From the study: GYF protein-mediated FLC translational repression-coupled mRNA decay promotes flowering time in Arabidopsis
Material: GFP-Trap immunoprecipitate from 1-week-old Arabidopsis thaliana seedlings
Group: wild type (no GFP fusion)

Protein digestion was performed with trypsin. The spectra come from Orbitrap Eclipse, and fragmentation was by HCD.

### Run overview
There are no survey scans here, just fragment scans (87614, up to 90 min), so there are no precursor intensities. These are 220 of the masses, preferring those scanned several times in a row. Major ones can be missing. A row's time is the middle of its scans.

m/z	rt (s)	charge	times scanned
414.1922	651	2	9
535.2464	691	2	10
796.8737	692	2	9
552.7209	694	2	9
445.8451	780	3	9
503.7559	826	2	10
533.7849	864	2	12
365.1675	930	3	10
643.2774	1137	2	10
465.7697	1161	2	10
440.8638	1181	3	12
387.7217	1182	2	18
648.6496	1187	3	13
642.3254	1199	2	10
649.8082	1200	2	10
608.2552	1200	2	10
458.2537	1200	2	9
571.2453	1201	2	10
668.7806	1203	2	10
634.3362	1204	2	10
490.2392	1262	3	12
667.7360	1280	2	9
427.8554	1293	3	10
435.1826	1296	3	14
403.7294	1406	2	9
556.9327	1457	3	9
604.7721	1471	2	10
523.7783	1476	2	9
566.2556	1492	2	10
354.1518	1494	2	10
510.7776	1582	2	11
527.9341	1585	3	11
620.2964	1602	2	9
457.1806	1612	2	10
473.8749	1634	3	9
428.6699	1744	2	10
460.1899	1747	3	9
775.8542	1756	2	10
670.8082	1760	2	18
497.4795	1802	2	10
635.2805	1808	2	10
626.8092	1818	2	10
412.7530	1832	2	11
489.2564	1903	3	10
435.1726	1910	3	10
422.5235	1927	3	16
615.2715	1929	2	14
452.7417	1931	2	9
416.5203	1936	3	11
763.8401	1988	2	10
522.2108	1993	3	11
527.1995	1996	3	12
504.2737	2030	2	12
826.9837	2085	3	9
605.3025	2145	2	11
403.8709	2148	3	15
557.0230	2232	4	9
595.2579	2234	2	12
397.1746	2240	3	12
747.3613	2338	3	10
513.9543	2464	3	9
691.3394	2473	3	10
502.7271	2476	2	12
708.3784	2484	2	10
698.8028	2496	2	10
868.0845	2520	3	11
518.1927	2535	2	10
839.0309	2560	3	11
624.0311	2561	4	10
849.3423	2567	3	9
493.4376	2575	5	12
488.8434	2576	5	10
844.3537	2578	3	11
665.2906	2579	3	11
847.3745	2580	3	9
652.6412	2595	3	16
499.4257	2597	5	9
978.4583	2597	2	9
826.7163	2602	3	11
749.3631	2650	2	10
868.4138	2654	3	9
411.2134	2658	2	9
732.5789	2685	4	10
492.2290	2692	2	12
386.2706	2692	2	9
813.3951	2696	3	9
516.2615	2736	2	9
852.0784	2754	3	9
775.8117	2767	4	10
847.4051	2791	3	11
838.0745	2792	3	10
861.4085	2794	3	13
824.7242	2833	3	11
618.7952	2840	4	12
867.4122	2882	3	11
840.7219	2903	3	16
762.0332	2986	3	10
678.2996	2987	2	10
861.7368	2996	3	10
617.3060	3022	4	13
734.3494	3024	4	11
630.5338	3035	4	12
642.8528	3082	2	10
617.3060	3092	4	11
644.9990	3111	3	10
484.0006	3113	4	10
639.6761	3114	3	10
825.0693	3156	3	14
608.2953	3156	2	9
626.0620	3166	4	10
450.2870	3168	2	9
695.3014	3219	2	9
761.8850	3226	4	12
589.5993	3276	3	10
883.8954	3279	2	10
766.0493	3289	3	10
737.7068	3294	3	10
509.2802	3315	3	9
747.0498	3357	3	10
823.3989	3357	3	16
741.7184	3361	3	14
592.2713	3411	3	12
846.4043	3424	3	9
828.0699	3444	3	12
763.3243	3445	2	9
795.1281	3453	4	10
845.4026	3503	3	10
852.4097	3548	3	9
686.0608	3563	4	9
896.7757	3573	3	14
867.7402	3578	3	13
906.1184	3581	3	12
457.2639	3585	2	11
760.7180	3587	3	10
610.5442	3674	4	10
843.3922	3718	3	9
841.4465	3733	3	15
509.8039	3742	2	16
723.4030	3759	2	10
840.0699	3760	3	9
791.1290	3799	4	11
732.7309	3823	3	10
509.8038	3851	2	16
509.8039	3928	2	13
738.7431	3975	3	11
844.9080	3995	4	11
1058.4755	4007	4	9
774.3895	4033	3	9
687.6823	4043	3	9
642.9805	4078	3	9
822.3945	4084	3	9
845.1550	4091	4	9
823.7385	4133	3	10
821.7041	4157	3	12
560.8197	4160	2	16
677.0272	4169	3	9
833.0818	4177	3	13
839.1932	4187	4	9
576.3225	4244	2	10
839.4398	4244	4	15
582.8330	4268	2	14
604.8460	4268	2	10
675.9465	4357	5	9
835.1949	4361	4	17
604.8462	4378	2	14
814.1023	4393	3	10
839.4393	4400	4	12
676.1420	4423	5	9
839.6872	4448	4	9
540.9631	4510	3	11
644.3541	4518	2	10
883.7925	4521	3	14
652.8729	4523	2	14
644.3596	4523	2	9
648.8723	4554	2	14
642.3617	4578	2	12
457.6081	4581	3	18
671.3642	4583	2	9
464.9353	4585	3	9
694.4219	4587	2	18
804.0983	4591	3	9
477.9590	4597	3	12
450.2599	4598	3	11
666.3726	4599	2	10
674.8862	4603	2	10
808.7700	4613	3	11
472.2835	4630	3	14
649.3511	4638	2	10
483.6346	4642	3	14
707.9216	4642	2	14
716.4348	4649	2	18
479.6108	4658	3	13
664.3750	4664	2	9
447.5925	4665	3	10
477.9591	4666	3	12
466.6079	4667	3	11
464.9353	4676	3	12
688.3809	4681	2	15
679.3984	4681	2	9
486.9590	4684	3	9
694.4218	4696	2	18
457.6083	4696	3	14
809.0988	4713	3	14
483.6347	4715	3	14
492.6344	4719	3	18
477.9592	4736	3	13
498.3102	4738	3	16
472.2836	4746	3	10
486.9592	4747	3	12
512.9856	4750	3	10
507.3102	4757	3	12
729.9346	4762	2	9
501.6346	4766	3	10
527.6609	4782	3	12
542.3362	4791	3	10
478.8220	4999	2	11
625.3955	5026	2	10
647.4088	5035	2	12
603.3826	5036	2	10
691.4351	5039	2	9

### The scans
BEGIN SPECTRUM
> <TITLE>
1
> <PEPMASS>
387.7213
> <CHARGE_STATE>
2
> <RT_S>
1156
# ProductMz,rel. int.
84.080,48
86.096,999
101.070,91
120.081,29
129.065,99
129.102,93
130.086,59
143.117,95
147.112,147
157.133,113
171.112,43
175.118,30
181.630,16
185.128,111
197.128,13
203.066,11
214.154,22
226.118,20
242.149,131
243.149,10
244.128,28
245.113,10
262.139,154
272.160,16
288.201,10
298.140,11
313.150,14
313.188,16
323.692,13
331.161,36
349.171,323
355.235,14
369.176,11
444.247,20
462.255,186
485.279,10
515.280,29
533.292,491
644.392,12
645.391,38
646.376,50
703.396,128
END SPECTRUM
Proposed peptides: {"AGIALSDK": 0.99}
Peaks accounted for:
y1 147.112
y2 262.139
y3 349.171
y4 462.255
y5 533.292
y6 646.376
y6(2+) 323.692
y7 703.396
b2 129.065
b3 242.149
b4 313.188
y1-H2O 129.102
y1-NH3 130.086
y2-H2O 244.128
y2-NH3 245.113
y3-H2O 331.161
y4-H2O 444.247
y5-H2O 515.280
a2 101.070
a3 214.154
internal-GI-CO 143.117
internal-IA-CO 157.133
internal-GI 171.112
internal-IA 185.128
internal-SD 203.066
internal-ALS 272.160
internal-GIAL 355.235
Imm-K-NH3 84.080
Imm-L/I 86.096

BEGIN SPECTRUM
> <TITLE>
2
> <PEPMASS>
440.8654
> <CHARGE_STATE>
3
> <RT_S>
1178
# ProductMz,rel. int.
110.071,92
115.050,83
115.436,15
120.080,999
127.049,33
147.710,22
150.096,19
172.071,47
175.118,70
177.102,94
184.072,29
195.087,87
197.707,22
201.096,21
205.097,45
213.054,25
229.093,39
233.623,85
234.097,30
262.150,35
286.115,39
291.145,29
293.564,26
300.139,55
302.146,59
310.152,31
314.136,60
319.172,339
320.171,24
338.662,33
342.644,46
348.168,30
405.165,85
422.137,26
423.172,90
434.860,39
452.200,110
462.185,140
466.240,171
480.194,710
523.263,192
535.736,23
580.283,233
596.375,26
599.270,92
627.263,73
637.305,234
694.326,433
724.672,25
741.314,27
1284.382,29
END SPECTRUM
Proposed peptides: {"HGGGGGGFGGGGFGSR": 0.99}
Peaks accounted for:
y1 175.118
y2 262.150
y3 319.172
y4 466.240
y4(2+) 233.623
y5 523.263
y6 580.283
y7 637.305
y8 694.326
b2 195.087
b6 423.172
b7 480.194
b8 627.263
b8(2+) 314.136
b9(2+) 342.644
b10 741.314
y3-NH3 302.146
y7-H2O(2+) 310.152
y8-H2O(2+) 338.662
b3-H2O 234.097
b6-H2O 405.165
b7-H2O 462.185
a7 452.200
a8 599.270
precursor-H2O(3+) 434.860
internal-GG 115.050
internal-GGG 172.071
internal-GF-CO 177.102
internal-GF 205.097
internal-GGGG 229.093
Imm-H 110.071
Imm-F 120.080

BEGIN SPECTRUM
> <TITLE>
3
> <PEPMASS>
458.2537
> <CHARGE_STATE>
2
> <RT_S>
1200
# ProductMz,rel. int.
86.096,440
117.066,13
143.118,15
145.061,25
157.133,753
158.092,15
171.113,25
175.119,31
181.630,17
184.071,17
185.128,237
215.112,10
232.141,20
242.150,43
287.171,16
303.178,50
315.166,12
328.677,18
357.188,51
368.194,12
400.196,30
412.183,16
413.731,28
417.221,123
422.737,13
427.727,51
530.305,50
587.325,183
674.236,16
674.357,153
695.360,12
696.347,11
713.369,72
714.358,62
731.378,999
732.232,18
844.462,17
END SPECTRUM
Proposed peptides: {"ALGSGLNAGR": 0.99}
Peaks accounted for:
y1 175.119
y2 232.141
y3 303.178
y4 417.221
y5 530.305
y6 587.325
y7 674.357
y8 731.378
y9 844.462
y9(2+) 422.737
b2 185.128
b3 242.150
y1-NH3 158.092
y2-NH3 215.112
y4-NH3 400.196
y7-H2O(2+) 328.677
y8-H2O 713.369
y8-NH3 714.358
y8-H2O(2+) 357.188
y9-H2O(2+) 413.731
b5-H2O 368.194
a2 157.133
internal-GS-CO 117.066
internal-LG-CO 143.118
internal-GS 145.061
internal-LG 171.113
internal-LGSG 315.166
Imm-L/I 86.096

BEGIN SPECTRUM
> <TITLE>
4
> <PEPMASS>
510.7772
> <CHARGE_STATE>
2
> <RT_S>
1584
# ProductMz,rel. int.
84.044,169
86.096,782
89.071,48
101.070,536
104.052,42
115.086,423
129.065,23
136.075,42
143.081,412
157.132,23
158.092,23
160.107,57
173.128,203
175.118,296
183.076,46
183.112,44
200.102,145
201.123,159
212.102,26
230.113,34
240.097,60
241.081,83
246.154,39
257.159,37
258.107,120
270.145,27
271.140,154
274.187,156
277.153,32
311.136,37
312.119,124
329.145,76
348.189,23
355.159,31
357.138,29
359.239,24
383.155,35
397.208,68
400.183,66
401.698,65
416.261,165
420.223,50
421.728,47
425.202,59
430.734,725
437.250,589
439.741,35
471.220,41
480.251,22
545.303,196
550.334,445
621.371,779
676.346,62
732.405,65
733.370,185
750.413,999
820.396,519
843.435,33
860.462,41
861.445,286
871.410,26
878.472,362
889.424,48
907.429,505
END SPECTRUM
Proposed peptides: {"AAQEALYVR": 0.99}
Peaks accounted for:
y1 175.118
y2 274.187
y3 437.250
y4 550.334
y5 621.371
y6 750.413
y7 878.472
y7(2+) 439.741
b2 143.081
b3 271.140
b4 400.183
b5 471.220
y1-NH3 158.092
y2-NH3 257.159
y3-NH3 420.223
y6-H2O 732.405
y7-H2O 860.462
y7-NH3 861.445
y7-H2O(2+) 430.734
b4-NH3 383.155
a2 115.086
internal-AQ 200.102
internal-QE-CO 230.113
internal-QE-H2O 240.097
internal-QE 258.107
internal-LY 277.153
internal-AQE-H2O 311.136
internal-AQE 329.145
internal-ALY 348.189
Imm-E-H2O 84.044
Imm-L/I 86.096
Imm-Q 101.070
Imm-Y 136.075

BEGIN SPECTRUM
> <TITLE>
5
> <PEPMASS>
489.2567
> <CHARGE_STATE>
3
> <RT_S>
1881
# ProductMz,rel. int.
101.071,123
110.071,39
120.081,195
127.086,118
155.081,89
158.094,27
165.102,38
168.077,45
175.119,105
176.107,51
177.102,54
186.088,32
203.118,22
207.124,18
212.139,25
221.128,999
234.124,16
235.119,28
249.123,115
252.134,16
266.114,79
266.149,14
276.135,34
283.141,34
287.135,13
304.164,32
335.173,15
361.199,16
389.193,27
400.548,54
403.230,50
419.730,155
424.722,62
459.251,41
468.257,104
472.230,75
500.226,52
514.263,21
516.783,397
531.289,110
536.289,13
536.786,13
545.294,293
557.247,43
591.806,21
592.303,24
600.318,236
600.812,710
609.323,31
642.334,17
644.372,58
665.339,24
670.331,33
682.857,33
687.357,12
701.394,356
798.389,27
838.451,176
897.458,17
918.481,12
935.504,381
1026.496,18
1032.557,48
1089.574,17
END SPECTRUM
Proposed peptides: {"TFQGPPHGIQVER": 0.99}
Peaks accounted for:
y1 175.119
y2 304.164
y3 403.230
y4 531.289
y4(2+) 266.149
y5 644.372
y6 701.394
y7 838.451
y7(2+) 419.730
y8 935.504
y8(2+) 468.257
y9 1032.557
y9(2+) 516.783
y10 1089.574
y10(2+) 545.294
y11(2+) 609.323
y12(2+) 682.857
b2 249.123
y1-NH3 158.094
y2-NH3 287.135
y4-NH3 514.263
y8-NH3 918.481
y8-H2O(2+) 459.251
y10-H2O(2+) 536.289
y10-NH3(2+) 536.786
y11-H2O(2+) 600.318
y11-NH3(2+) 600.812
a2 221.128
internal-GP-CO 127.086
internal-GP 155.081
internal-QG 186.088
internal-PH-CO 207.124
internal-PH 235.119
internal-GPP 252.134
internal-FQ 276.135
internal-QGP 283.141
internal-GPPH 389.193
Imm-Q 101.071
Imm-H 110.071
Imm-F 120.081

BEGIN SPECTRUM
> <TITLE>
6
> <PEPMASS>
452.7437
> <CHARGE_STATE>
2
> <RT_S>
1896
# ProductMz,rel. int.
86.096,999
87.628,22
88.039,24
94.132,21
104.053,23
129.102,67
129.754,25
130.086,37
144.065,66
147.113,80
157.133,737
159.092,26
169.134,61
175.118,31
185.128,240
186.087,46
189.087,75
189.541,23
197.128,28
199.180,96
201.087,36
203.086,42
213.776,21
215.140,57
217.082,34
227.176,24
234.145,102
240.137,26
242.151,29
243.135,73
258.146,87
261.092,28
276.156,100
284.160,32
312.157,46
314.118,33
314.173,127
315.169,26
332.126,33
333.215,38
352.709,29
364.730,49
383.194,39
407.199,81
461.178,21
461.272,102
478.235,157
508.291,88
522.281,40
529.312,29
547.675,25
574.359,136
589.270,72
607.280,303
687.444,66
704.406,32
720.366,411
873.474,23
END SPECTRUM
Proposed peptides: {"ALIEAMEK": 0.99}
Peaks accounted for:
y1 147.113
y2 276.156
y3 407.199
y4 478.235
y5 607.280
y6 720.366
b2 185.128
y1-H2O 129.102
y1-NH3 130.086
y2-H2O 258.146
y5-H2O 589.270
a2 157.133
internal-LI-CO 199.180
internal-EA 201.087
internal-AM 203.086
internal-IE-CO 215.140
internal-LI 227.176
internal-IE 243.135
internal-ME 261.092
internal-IEA 314.173
Imm-L/I 86.096
Imm-M 104.053
Apparently also in the isolation window: DTIIGAVSK/2 at m/z 452.26, with b2 217.082, y2 234.145, y3 333.215, y5 461.272, y6 574.359, y7 687.444

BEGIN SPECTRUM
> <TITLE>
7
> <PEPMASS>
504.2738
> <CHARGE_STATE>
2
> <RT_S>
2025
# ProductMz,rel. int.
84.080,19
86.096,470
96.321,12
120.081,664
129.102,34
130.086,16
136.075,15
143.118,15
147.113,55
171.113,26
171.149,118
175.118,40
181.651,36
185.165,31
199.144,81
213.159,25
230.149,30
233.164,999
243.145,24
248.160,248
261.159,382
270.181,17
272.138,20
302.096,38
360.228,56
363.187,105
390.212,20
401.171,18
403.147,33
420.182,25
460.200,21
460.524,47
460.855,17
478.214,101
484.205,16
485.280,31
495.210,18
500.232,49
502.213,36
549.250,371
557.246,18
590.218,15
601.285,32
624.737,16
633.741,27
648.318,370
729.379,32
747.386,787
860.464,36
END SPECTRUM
Proposed peptides: {"FIVVADDTK": 0.99}
Peaks accounted for:
y1 147.113
y2 248.160
y3 363.187
y4 478.214
y5 549.250
y6 648.318
y7 747.386
y8 860.464
b2 261.159
b3 360.228
y1-H2O 129.102
y1-NH3 130.086
y2-H2O 230.149
y4-H2O 460.200
y7-H2O 729.379
b2-H2O 243.145
a2 233.164
internal-VA-CO 143.118
internal-VA 171.113
internal-VV-CO 171.149
internal-IV-CO 185.165
internal-VV 199.144
internal-IV 213.159
internal-VVA 270.181
internal-ADD 302.096
internal-ADDT 403.147
Imm-K-NH3 84.080
Imm-L/I 86.096
Imm-F 120.081

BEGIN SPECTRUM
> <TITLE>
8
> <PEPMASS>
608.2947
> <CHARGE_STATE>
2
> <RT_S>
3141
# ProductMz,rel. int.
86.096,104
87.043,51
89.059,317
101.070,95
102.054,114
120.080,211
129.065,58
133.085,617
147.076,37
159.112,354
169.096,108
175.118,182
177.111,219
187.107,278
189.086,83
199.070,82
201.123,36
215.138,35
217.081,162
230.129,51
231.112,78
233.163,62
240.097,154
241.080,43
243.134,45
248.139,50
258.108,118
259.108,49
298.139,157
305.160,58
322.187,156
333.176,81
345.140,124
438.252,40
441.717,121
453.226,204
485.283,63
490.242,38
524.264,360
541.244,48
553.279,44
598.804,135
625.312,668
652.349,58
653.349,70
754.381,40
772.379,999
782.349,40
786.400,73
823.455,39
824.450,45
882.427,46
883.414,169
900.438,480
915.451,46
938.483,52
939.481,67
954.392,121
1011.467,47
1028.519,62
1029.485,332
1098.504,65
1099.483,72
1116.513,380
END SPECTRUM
Proposed peptides: {"VSEQFTAMFR": 0.99}
Peaks accounted for:
y1 175.118
y2 322.187
y3 453.226
y4 524.264
y5 625.312
y6 772.379
y7 900.438
y8 1029.485
y9 1116.513
b2 187.107
y2-NH3 305.160
y7-H2O 882.427
y7-NH3 883.414
y7-H2O(2+) 441.717
y8-H2O 1011.467
y9-H2O 1098.504
y9-NH3 1099.483
b2-H2O 169.096
b3-H2O 298.139
a2 159.112
internal-SE-CO 189.086
internal-SE-H2O 199.070
internal-SE 217.081
internal-EQ-H2O 240.097
internal-EQ 258.108
internal-SEQ 345.140
Imm-Q 101.070
Imm-E 102.054
Imm-F 120.080

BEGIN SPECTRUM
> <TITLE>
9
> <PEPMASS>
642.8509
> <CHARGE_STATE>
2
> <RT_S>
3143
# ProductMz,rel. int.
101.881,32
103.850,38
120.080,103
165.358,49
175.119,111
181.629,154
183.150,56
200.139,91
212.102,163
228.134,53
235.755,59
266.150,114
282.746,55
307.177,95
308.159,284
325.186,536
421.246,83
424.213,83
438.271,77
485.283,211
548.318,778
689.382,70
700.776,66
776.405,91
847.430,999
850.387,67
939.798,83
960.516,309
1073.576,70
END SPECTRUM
Proposed peptides: {"NPILPSDPYLR": 0.99}
Peaks accounted for:
y1 175.119
y4 548.318
y7 847.430
y8 960.516
b2 212.102
b3 325.186
b4 438.271
b3-H2O 307.177
b3-NH3 308.159
b4-NH3 421.246

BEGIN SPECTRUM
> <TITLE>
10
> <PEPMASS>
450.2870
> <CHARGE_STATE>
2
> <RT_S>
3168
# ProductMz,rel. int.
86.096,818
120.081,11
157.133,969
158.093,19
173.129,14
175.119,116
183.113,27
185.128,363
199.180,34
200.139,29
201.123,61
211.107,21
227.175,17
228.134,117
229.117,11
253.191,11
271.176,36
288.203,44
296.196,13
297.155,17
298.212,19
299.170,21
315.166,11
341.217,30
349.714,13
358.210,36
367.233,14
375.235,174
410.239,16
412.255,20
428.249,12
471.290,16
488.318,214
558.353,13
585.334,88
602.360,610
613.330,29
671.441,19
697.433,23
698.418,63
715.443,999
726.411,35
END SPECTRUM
Proposed peptides: {"AILNLSLR": 0.99}
Peaks accounted for:
y1 175.119
y2 288.203
y3 375.235
y4 488.318
y5 602.360
y6 715.443
b2 185.128
b3 298.212
b4 412.255
y1-NH3 158.093
y2-NH3 271.176
y3-NH3 358.210
y4-NH3 471.290
y5-NH3 585.334
y6-H2O 697.433
y6-NH3 698.418
y6-NH3(2+) 349.714
a2 157.133
internal-LS-CO 173.129
internal-LS-H2O 183.113
internal-IL-CO 199.180
internal-LN-CO 200.139
internal-LS 201.123
internal-IL 227.175
internal-LN 228.134
internal-NLS-H2O 297.155
internal-NLS 315.166
internal-ILN 341.217
internal-LNLS 428.249
Imm-L/I 86.096

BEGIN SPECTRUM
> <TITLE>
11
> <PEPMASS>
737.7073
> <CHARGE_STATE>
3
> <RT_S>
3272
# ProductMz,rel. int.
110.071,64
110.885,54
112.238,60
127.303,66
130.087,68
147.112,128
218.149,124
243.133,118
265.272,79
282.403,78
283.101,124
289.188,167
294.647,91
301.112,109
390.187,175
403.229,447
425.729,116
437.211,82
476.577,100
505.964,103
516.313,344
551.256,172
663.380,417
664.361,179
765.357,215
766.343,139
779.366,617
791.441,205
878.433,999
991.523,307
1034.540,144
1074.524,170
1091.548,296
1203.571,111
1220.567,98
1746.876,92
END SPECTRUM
Proposed peptides: {"LGEHNIDVLEGNEQFINAAK": 0.99}
Peaks accounted for:
y1 147.112
y2 218.149
y3 289.188
y4 403.229
y5 516.313
y6 663.380
y7 791.441
y10 1091.548
b4 437.211
b5 551.256
b7 779.366
b7(2+) 390.187
b8 878.433
b9 991.523
y1-NH3 130.087
y10-NH3 1074.524
y11-NH3 1203.571
b14-NH3(2+) 766.343
internal-LE 243.133
internal-EGN-H2O 283.101
internal-EGN 301.112
Imm-H 110.071

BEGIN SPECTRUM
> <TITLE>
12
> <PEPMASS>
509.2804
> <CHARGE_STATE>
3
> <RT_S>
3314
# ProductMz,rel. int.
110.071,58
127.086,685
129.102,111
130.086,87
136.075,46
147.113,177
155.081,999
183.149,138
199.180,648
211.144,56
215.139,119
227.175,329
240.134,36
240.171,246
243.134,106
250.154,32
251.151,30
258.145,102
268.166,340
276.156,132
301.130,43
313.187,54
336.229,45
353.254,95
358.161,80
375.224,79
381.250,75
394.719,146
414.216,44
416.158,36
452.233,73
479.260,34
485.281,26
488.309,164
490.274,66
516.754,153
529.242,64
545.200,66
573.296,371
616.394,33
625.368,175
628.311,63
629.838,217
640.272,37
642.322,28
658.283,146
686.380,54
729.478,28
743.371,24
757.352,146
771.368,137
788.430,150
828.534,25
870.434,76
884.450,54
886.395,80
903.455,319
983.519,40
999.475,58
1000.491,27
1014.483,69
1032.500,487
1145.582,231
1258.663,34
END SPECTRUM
Proposed peptides: {"GPILLEDYHLVEK": 0.99}
Peaks accounted for:
y1 147.113
y2 276.156
y3 375.224
y4 488.309
y5 625.368
y5(2+) 313.187
y6 788.430
y6(2+) 394.719
y7 903.455
y7(2+) 452.233
y8 1032.500
y8(2+) 516.754
y9 1145.582
y9(2+) 573.296
y10 1258.663
y10(2+) 629.838
y11(2+) 686.380
y12(3+) 490.274
b2 155.081
b3 268.166
b4 381.250
y1-H2O 129.102
y1-NH3 130.086
y2-H2O 258.145
y8-H2O 1014.483
b3-H2O 250.154
a2 127.086
a3 240.171
a4 353.254
internal-PI-CO 183.149
internal-IL-CO 199.180
internal-PI 211.144
internal-LE-CO 215.139
internal-IL 227.175
internal-LE 243.134
internal-HL 251.151
internal-YH 301.130
internal-LED 358.161
internal-YHL 414.216
internal-DYH 416.158
internal-HLVE 479.260
internal-DYHL 529.242
internal-EDYH 545.200
Imm-H 110.071
Imm-Y 136.075

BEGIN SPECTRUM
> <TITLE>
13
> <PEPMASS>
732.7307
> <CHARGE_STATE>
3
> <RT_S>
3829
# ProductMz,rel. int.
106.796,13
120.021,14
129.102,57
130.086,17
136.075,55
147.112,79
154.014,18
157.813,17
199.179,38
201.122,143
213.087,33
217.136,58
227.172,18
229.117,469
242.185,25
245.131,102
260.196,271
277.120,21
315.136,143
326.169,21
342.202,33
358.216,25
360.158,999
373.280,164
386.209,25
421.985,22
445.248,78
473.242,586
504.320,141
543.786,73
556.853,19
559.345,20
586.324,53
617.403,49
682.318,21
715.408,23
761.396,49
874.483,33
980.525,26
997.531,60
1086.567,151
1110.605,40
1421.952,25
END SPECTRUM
Proposed peptides: {"KKFETLSYLPDLSDVELAK": 0.90}
Peaks accounted for:
y1 147.112
y5 559.345
y7 761.396
y8 874.483
y10 1086.567
y10(2+) 543.786
b2(2+) 129.102
b8 997.531
b9 1110.605
y1-NH3 130.086
y2-NH3 201.122
Imm-Y 136.075

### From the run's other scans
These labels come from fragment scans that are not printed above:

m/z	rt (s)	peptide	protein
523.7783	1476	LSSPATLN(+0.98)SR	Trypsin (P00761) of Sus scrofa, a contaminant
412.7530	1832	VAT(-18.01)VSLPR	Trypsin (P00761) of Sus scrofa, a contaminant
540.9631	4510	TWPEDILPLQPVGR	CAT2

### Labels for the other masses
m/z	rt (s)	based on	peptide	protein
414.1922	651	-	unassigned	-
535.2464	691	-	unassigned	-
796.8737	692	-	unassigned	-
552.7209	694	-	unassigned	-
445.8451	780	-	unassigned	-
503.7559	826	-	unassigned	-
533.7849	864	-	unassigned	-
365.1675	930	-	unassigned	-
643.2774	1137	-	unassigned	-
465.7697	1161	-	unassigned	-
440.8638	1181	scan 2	HGGGGGGFGGGGFGSR	KRT2 of Homo sapiens (or a close relative), a contaminant
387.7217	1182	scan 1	AGIALSDK	GAPC2 (or a close relative)
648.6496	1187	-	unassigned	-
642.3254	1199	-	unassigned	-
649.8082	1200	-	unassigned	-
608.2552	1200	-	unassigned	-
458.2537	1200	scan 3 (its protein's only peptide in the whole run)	ALGSGLNAGR	LTP1 (rests on one peptide)
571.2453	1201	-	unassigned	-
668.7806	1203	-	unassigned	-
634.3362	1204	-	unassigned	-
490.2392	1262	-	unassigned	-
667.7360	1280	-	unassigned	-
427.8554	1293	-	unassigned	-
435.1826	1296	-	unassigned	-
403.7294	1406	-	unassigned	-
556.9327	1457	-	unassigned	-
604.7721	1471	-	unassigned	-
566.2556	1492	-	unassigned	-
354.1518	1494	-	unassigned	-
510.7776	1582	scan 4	AAQEALYVR	FBA8
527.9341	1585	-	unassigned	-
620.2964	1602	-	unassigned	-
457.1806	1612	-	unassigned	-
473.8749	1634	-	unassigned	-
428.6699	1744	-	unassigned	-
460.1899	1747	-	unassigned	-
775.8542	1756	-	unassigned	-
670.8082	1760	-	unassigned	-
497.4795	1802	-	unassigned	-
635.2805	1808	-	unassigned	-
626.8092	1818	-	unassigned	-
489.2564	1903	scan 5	TFQGPPHGIQVER	rbcL
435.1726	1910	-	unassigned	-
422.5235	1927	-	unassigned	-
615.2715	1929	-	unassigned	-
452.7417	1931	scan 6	ALIEAMEK	RPL14B
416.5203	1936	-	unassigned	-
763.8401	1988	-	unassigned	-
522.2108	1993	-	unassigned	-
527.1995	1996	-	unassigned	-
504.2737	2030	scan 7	FIVVADDTK	RPI3
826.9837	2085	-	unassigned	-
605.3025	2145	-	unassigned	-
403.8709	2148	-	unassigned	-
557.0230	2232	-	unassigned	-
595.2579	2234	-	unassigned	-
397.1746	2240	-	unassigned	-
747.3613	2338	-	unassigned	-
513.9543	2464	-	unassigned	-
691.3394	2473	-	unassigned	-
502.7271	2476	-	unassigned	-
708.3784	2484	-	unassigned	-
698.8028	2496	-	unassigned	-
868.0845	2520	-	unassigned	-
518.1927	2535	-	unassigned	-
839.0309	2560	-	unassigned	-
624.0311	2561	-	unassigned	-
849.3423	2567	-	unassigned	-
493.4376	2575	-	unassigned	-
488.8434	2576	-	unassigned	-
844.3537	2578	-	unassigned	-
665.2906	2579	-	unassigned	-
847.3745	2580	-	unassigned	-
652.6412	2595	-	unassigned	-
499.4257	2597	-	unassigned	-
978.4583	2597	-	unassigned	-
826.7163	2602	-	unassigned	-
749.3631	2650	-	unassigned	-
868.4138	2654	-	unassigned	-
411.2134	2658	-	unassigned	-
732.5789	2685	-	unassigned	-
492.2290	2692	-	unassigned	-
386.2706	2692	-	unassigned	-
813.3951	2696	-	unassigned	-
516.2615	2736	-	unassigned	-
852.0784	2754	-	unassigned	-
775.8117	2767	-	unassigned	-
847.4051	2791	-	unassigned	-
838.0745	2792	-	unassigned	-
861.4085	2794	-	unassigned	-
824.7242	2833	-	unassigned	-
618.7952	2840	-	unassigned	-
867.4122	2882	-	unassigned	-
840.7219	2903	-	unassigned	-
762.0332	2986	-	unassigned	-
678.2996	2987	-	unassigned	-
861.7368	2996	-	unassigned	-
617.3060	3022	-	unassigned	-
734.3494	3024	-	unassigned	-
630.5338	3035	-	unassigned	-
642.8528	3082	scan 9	NPILPSDPYLR	GSTU19
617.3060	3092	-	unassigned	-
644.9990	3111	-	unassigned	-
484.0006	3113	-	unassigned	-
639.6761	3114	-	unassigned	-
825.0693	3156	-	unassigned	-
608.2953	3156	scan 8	VSEQFTAMFR	TUBB7 (or a close relative)
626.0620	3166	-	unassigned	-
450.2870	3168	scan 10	AILNLSLR	GLN2
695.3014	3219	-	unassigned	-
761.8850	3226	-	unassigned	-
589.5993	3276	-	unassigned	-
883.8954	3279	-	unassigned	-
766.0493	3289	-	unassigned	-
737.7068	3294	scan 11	LGEHNIDVLEGNEQFINAAK	Trypsin (P00761) of Sus scrofa, a contaminant
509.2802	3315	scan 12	GPILLEDYHLVEK	CAT2
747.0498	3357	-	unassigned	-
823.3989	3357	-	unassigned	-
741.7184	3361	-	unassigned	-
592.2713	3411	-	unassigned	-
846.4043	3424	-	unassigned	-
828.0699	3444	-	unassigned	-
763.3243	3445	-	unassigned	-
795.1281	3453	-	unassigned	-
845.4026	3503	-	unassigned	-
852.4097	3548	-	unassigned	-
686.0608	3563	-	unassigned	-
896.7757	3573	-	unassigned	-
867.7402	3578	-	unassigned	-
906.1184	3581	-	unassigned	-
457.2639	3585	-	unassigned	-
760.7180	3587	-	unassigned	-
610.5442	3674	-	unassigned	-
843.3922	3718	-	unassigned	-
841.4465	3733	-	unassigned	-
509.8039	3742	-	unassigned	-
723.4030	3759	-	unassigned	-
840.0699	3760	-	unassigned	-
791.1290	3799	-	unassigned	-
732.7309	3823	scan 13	KKFETLSYLPDLSDVELAK	RBCS-2B (or a close relative)
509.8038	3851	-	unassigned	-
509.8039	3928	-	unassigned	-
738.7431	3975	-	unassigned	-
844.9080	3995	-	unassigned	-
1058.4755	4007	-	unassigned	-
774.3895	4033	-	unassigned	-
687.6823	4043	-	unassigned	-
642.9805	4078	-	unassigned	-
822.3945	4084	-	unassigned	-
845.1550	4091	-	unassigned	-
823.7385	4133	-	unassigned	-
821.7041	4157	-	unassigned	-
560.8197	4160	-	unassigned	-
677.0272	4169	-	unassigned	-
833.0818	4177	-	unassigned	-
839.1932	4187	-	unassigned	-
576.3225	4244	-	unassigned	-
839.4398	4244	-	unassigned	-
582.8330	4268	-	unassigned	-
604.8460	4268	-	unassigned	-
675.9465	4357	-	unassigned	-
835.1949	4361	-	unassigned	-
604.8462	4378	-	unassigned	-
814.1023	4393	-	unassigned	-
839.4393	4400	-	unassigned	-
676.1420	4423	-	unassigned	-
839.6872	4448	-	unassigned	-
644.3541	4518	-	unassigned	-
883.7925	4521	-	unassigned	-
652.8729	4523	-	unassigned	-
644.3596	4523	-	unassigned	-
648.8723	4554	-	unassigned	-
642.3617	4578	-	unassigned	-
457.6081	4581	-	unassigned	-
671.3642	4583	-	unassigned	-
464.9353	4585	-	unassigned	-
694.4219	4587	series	likely an ethoxylated polymer, one of a series with steps of C2H4O	-
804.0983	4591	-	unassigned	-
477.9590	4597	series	likely an ethoxylated polymer, one of a series with steps of C2H4O	-
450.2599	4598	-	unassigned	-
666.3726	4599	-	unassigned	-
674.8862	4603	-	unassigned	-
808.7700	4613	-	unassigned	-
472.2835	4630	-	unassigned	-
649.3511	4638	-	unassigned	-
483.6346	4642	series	likely an ethoxylated polymer, one of a series with steps of C2H4O	-
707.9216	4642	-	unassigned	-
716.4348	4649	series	likely an ethoxylated polymer, one of a series with steps of C2H4O	-
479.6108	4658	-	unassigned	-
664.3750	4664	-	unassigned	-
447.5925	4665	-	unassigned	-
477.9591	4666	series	likely an ethoxylated polymer, one of a series with steps of C2H4O	-
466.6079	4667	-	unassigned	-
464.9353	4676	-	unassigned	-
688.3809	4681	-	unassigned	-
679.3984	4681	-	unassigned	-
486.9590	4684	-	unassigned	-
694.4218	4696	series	likely an ethoxylated polymer, one of a series with steps of C2H4O	-
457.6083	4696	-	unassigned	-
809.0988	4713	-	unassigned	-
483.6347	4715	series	likely an ethoxylated polymer, one of a series with steps of C2H4O	-
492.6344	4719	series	likely an ethoxylated polymer, one of a series with steps of C2H4O	-
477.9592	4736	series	likely an ethoxylated polymer, one of a series with steps of C2H4O	-
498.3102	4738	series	likely an ethoxylated polymer, one of a series with steps of C2H4O	-
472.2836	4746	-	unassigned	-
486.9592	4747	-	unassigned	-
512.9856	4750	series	likely an ethoxylated polymer, one of a series with steps of C2H4O	-
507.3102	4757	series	likely an ethoxylated polymer, one of a series with steps of C2H4O	-
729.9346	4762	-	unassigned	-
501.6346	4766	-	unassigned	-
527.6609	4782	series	likely an ethoxylated polymer, one of a series with steps of C2H4O	-
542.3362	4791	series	likely an ethoxylated polymer, one of a series with steps of C2H4O	-
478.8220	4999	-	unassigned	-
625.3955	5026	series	likely an ethoxylated polymer, one of a series with steps of C2H4O	-
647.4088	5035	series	likely an ethoxylated polymer, one of a series with steps of C2H4O	-
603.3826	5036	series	likely an ethoxylated polymer, one of a series with steps of C2H4O	-
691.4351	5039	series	likely an ethoxylated polymer, one of a series with steps of C2H4O	-

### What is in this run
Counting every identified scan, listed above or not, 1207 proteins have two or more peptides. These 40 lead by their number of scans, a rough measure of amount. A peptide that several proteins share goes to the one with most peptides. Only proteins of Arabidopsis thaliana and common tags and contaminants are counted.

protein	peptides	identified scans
Trypsin (P00761, Sus scrofa), a common contaminant	21	146
Keratin, type II cytoskeletal 1 (KRT1, P04264, Homo sapiens), a common contaminant	38	107
Glyceraldehyde-3-phosphate dehydrogenase GAPC2, cytosolic (GAPC2, Q9FX54)	29	93
Elongation factor 2 (LOS1, Q9ASR1)	35	92
Ribulose bisphosphate carboxylase large chain (rbcL, O03042)	28	92
(S)-2-hydroxy-acid oxidase (AT9943_LOCUS11023, A0A7G2EKV9)	27	86
S-adenosylmethionine synthase 3 (METK3, Q9SJL8)	24	79
Keratin, type I cytoskeletal 9 (KRT9, P35527, Homo sapiens), a common contaminant	19	78
Keratin, type I cytoskeletal 10 (KRT10, P13645, Homo sapiens), a common contaminant	24	74
ATP synthase subunit beta-1, mitochondrial (At5g08670, P83483) (or a close relative)	20	73
L-ascorbate peroxidase 1, cytosolic (APX1, Q05431)	18	65
Fructose-bisphosphate aldolase 8, cytosolic (FBA8, Q9LF98)	18	65
ATP synthase subunit beta, chloroplastic (atpB, P19366)	19	58
Ribulose bisphosphate carboxylase small subunit 1A, chloroplastic (RBCS-1A, P10795)	12	58
Catalase-3 (CAT3, Q42547)	22	57
Elongation factor 1-alpha 1 (A1, P0DH99)	19	57
Phosphoglycerate kinase 1, chloroplastic (PGK1, Q9LD57)	18	57
Glyceraldehyde-3-phosphate dehydrogenase GAPA1, chloroplastic (GAPA1, P25856)	15	57
Heat shock 70 kDa protein 1 (HSP70-1, P22953)	19	55
Ribulose bisphosphate carboxylase/oxygenase activase, chloroplastic (RCA, P10896)	20	54
Geranylgeranyl diphosphate reductase, chloroplastic (CHLP, Q9CA67)	17	51
ATP synthase subunit alpha, chloroplastic (atpA, P56757)	16	51
5-methyltetrahydropteroyltriglutamate--homocysteine methyltransferase 1 (MS1, O50008)	20	47
Glycine dehydrogenase (decarboxylating) 2, mitochondrial (GLDP2, O80988)	20	46
Tubulin beta-7 chain (TUBB7, P29515)	16	46
Clathrin heavy chain 2 (CHC2, Q0WLB5)	21	45
Aminomethyltransferase, mitochondrial (GDCST, O65396)	18	45
ATP synthase subunit alpha, mitochondrial (ATPA, P92549)	17	45
Phosphoenolpyruvate carboxylase 2 (PPC2, Q5GM68)	20	42
Keratin, type II cytoskeletal 2 epidermal (KRT2, P35908, Homo sapiens), a common contaminant	13	42
Eukaryotic initiation factor 4A-1 (EIF4A1, P41376)	16	41
Glyceraldehyde-3-phosphate dehydrogenase GAPB, chloroplastic (GAPB, P25857)	15	41
Tripeptidyl-peptidase 2 (TPP2, F4JVN6)	20	40
Catalase-2 (CAT2, P25819)	11	40
ADP,ATP carrier protein 1, mitochondrial (AAC1, P31167)	13	39
Glutamate--glyoxylate aminotransferase 1 (GGAT1, Q9LR30)	18	38
Glycine--tRNA ligase, mitochondrial 1 (At1g29880, O23627)	16	38
Large ribosomal subunit protein uL3z (ARP1, P17094)	14	38
Nitrilase 1 (NIT1, P32961)	13	38
Peroxiredoxin Q, chloroplastic (PRXQ, Q9LU86)	10	38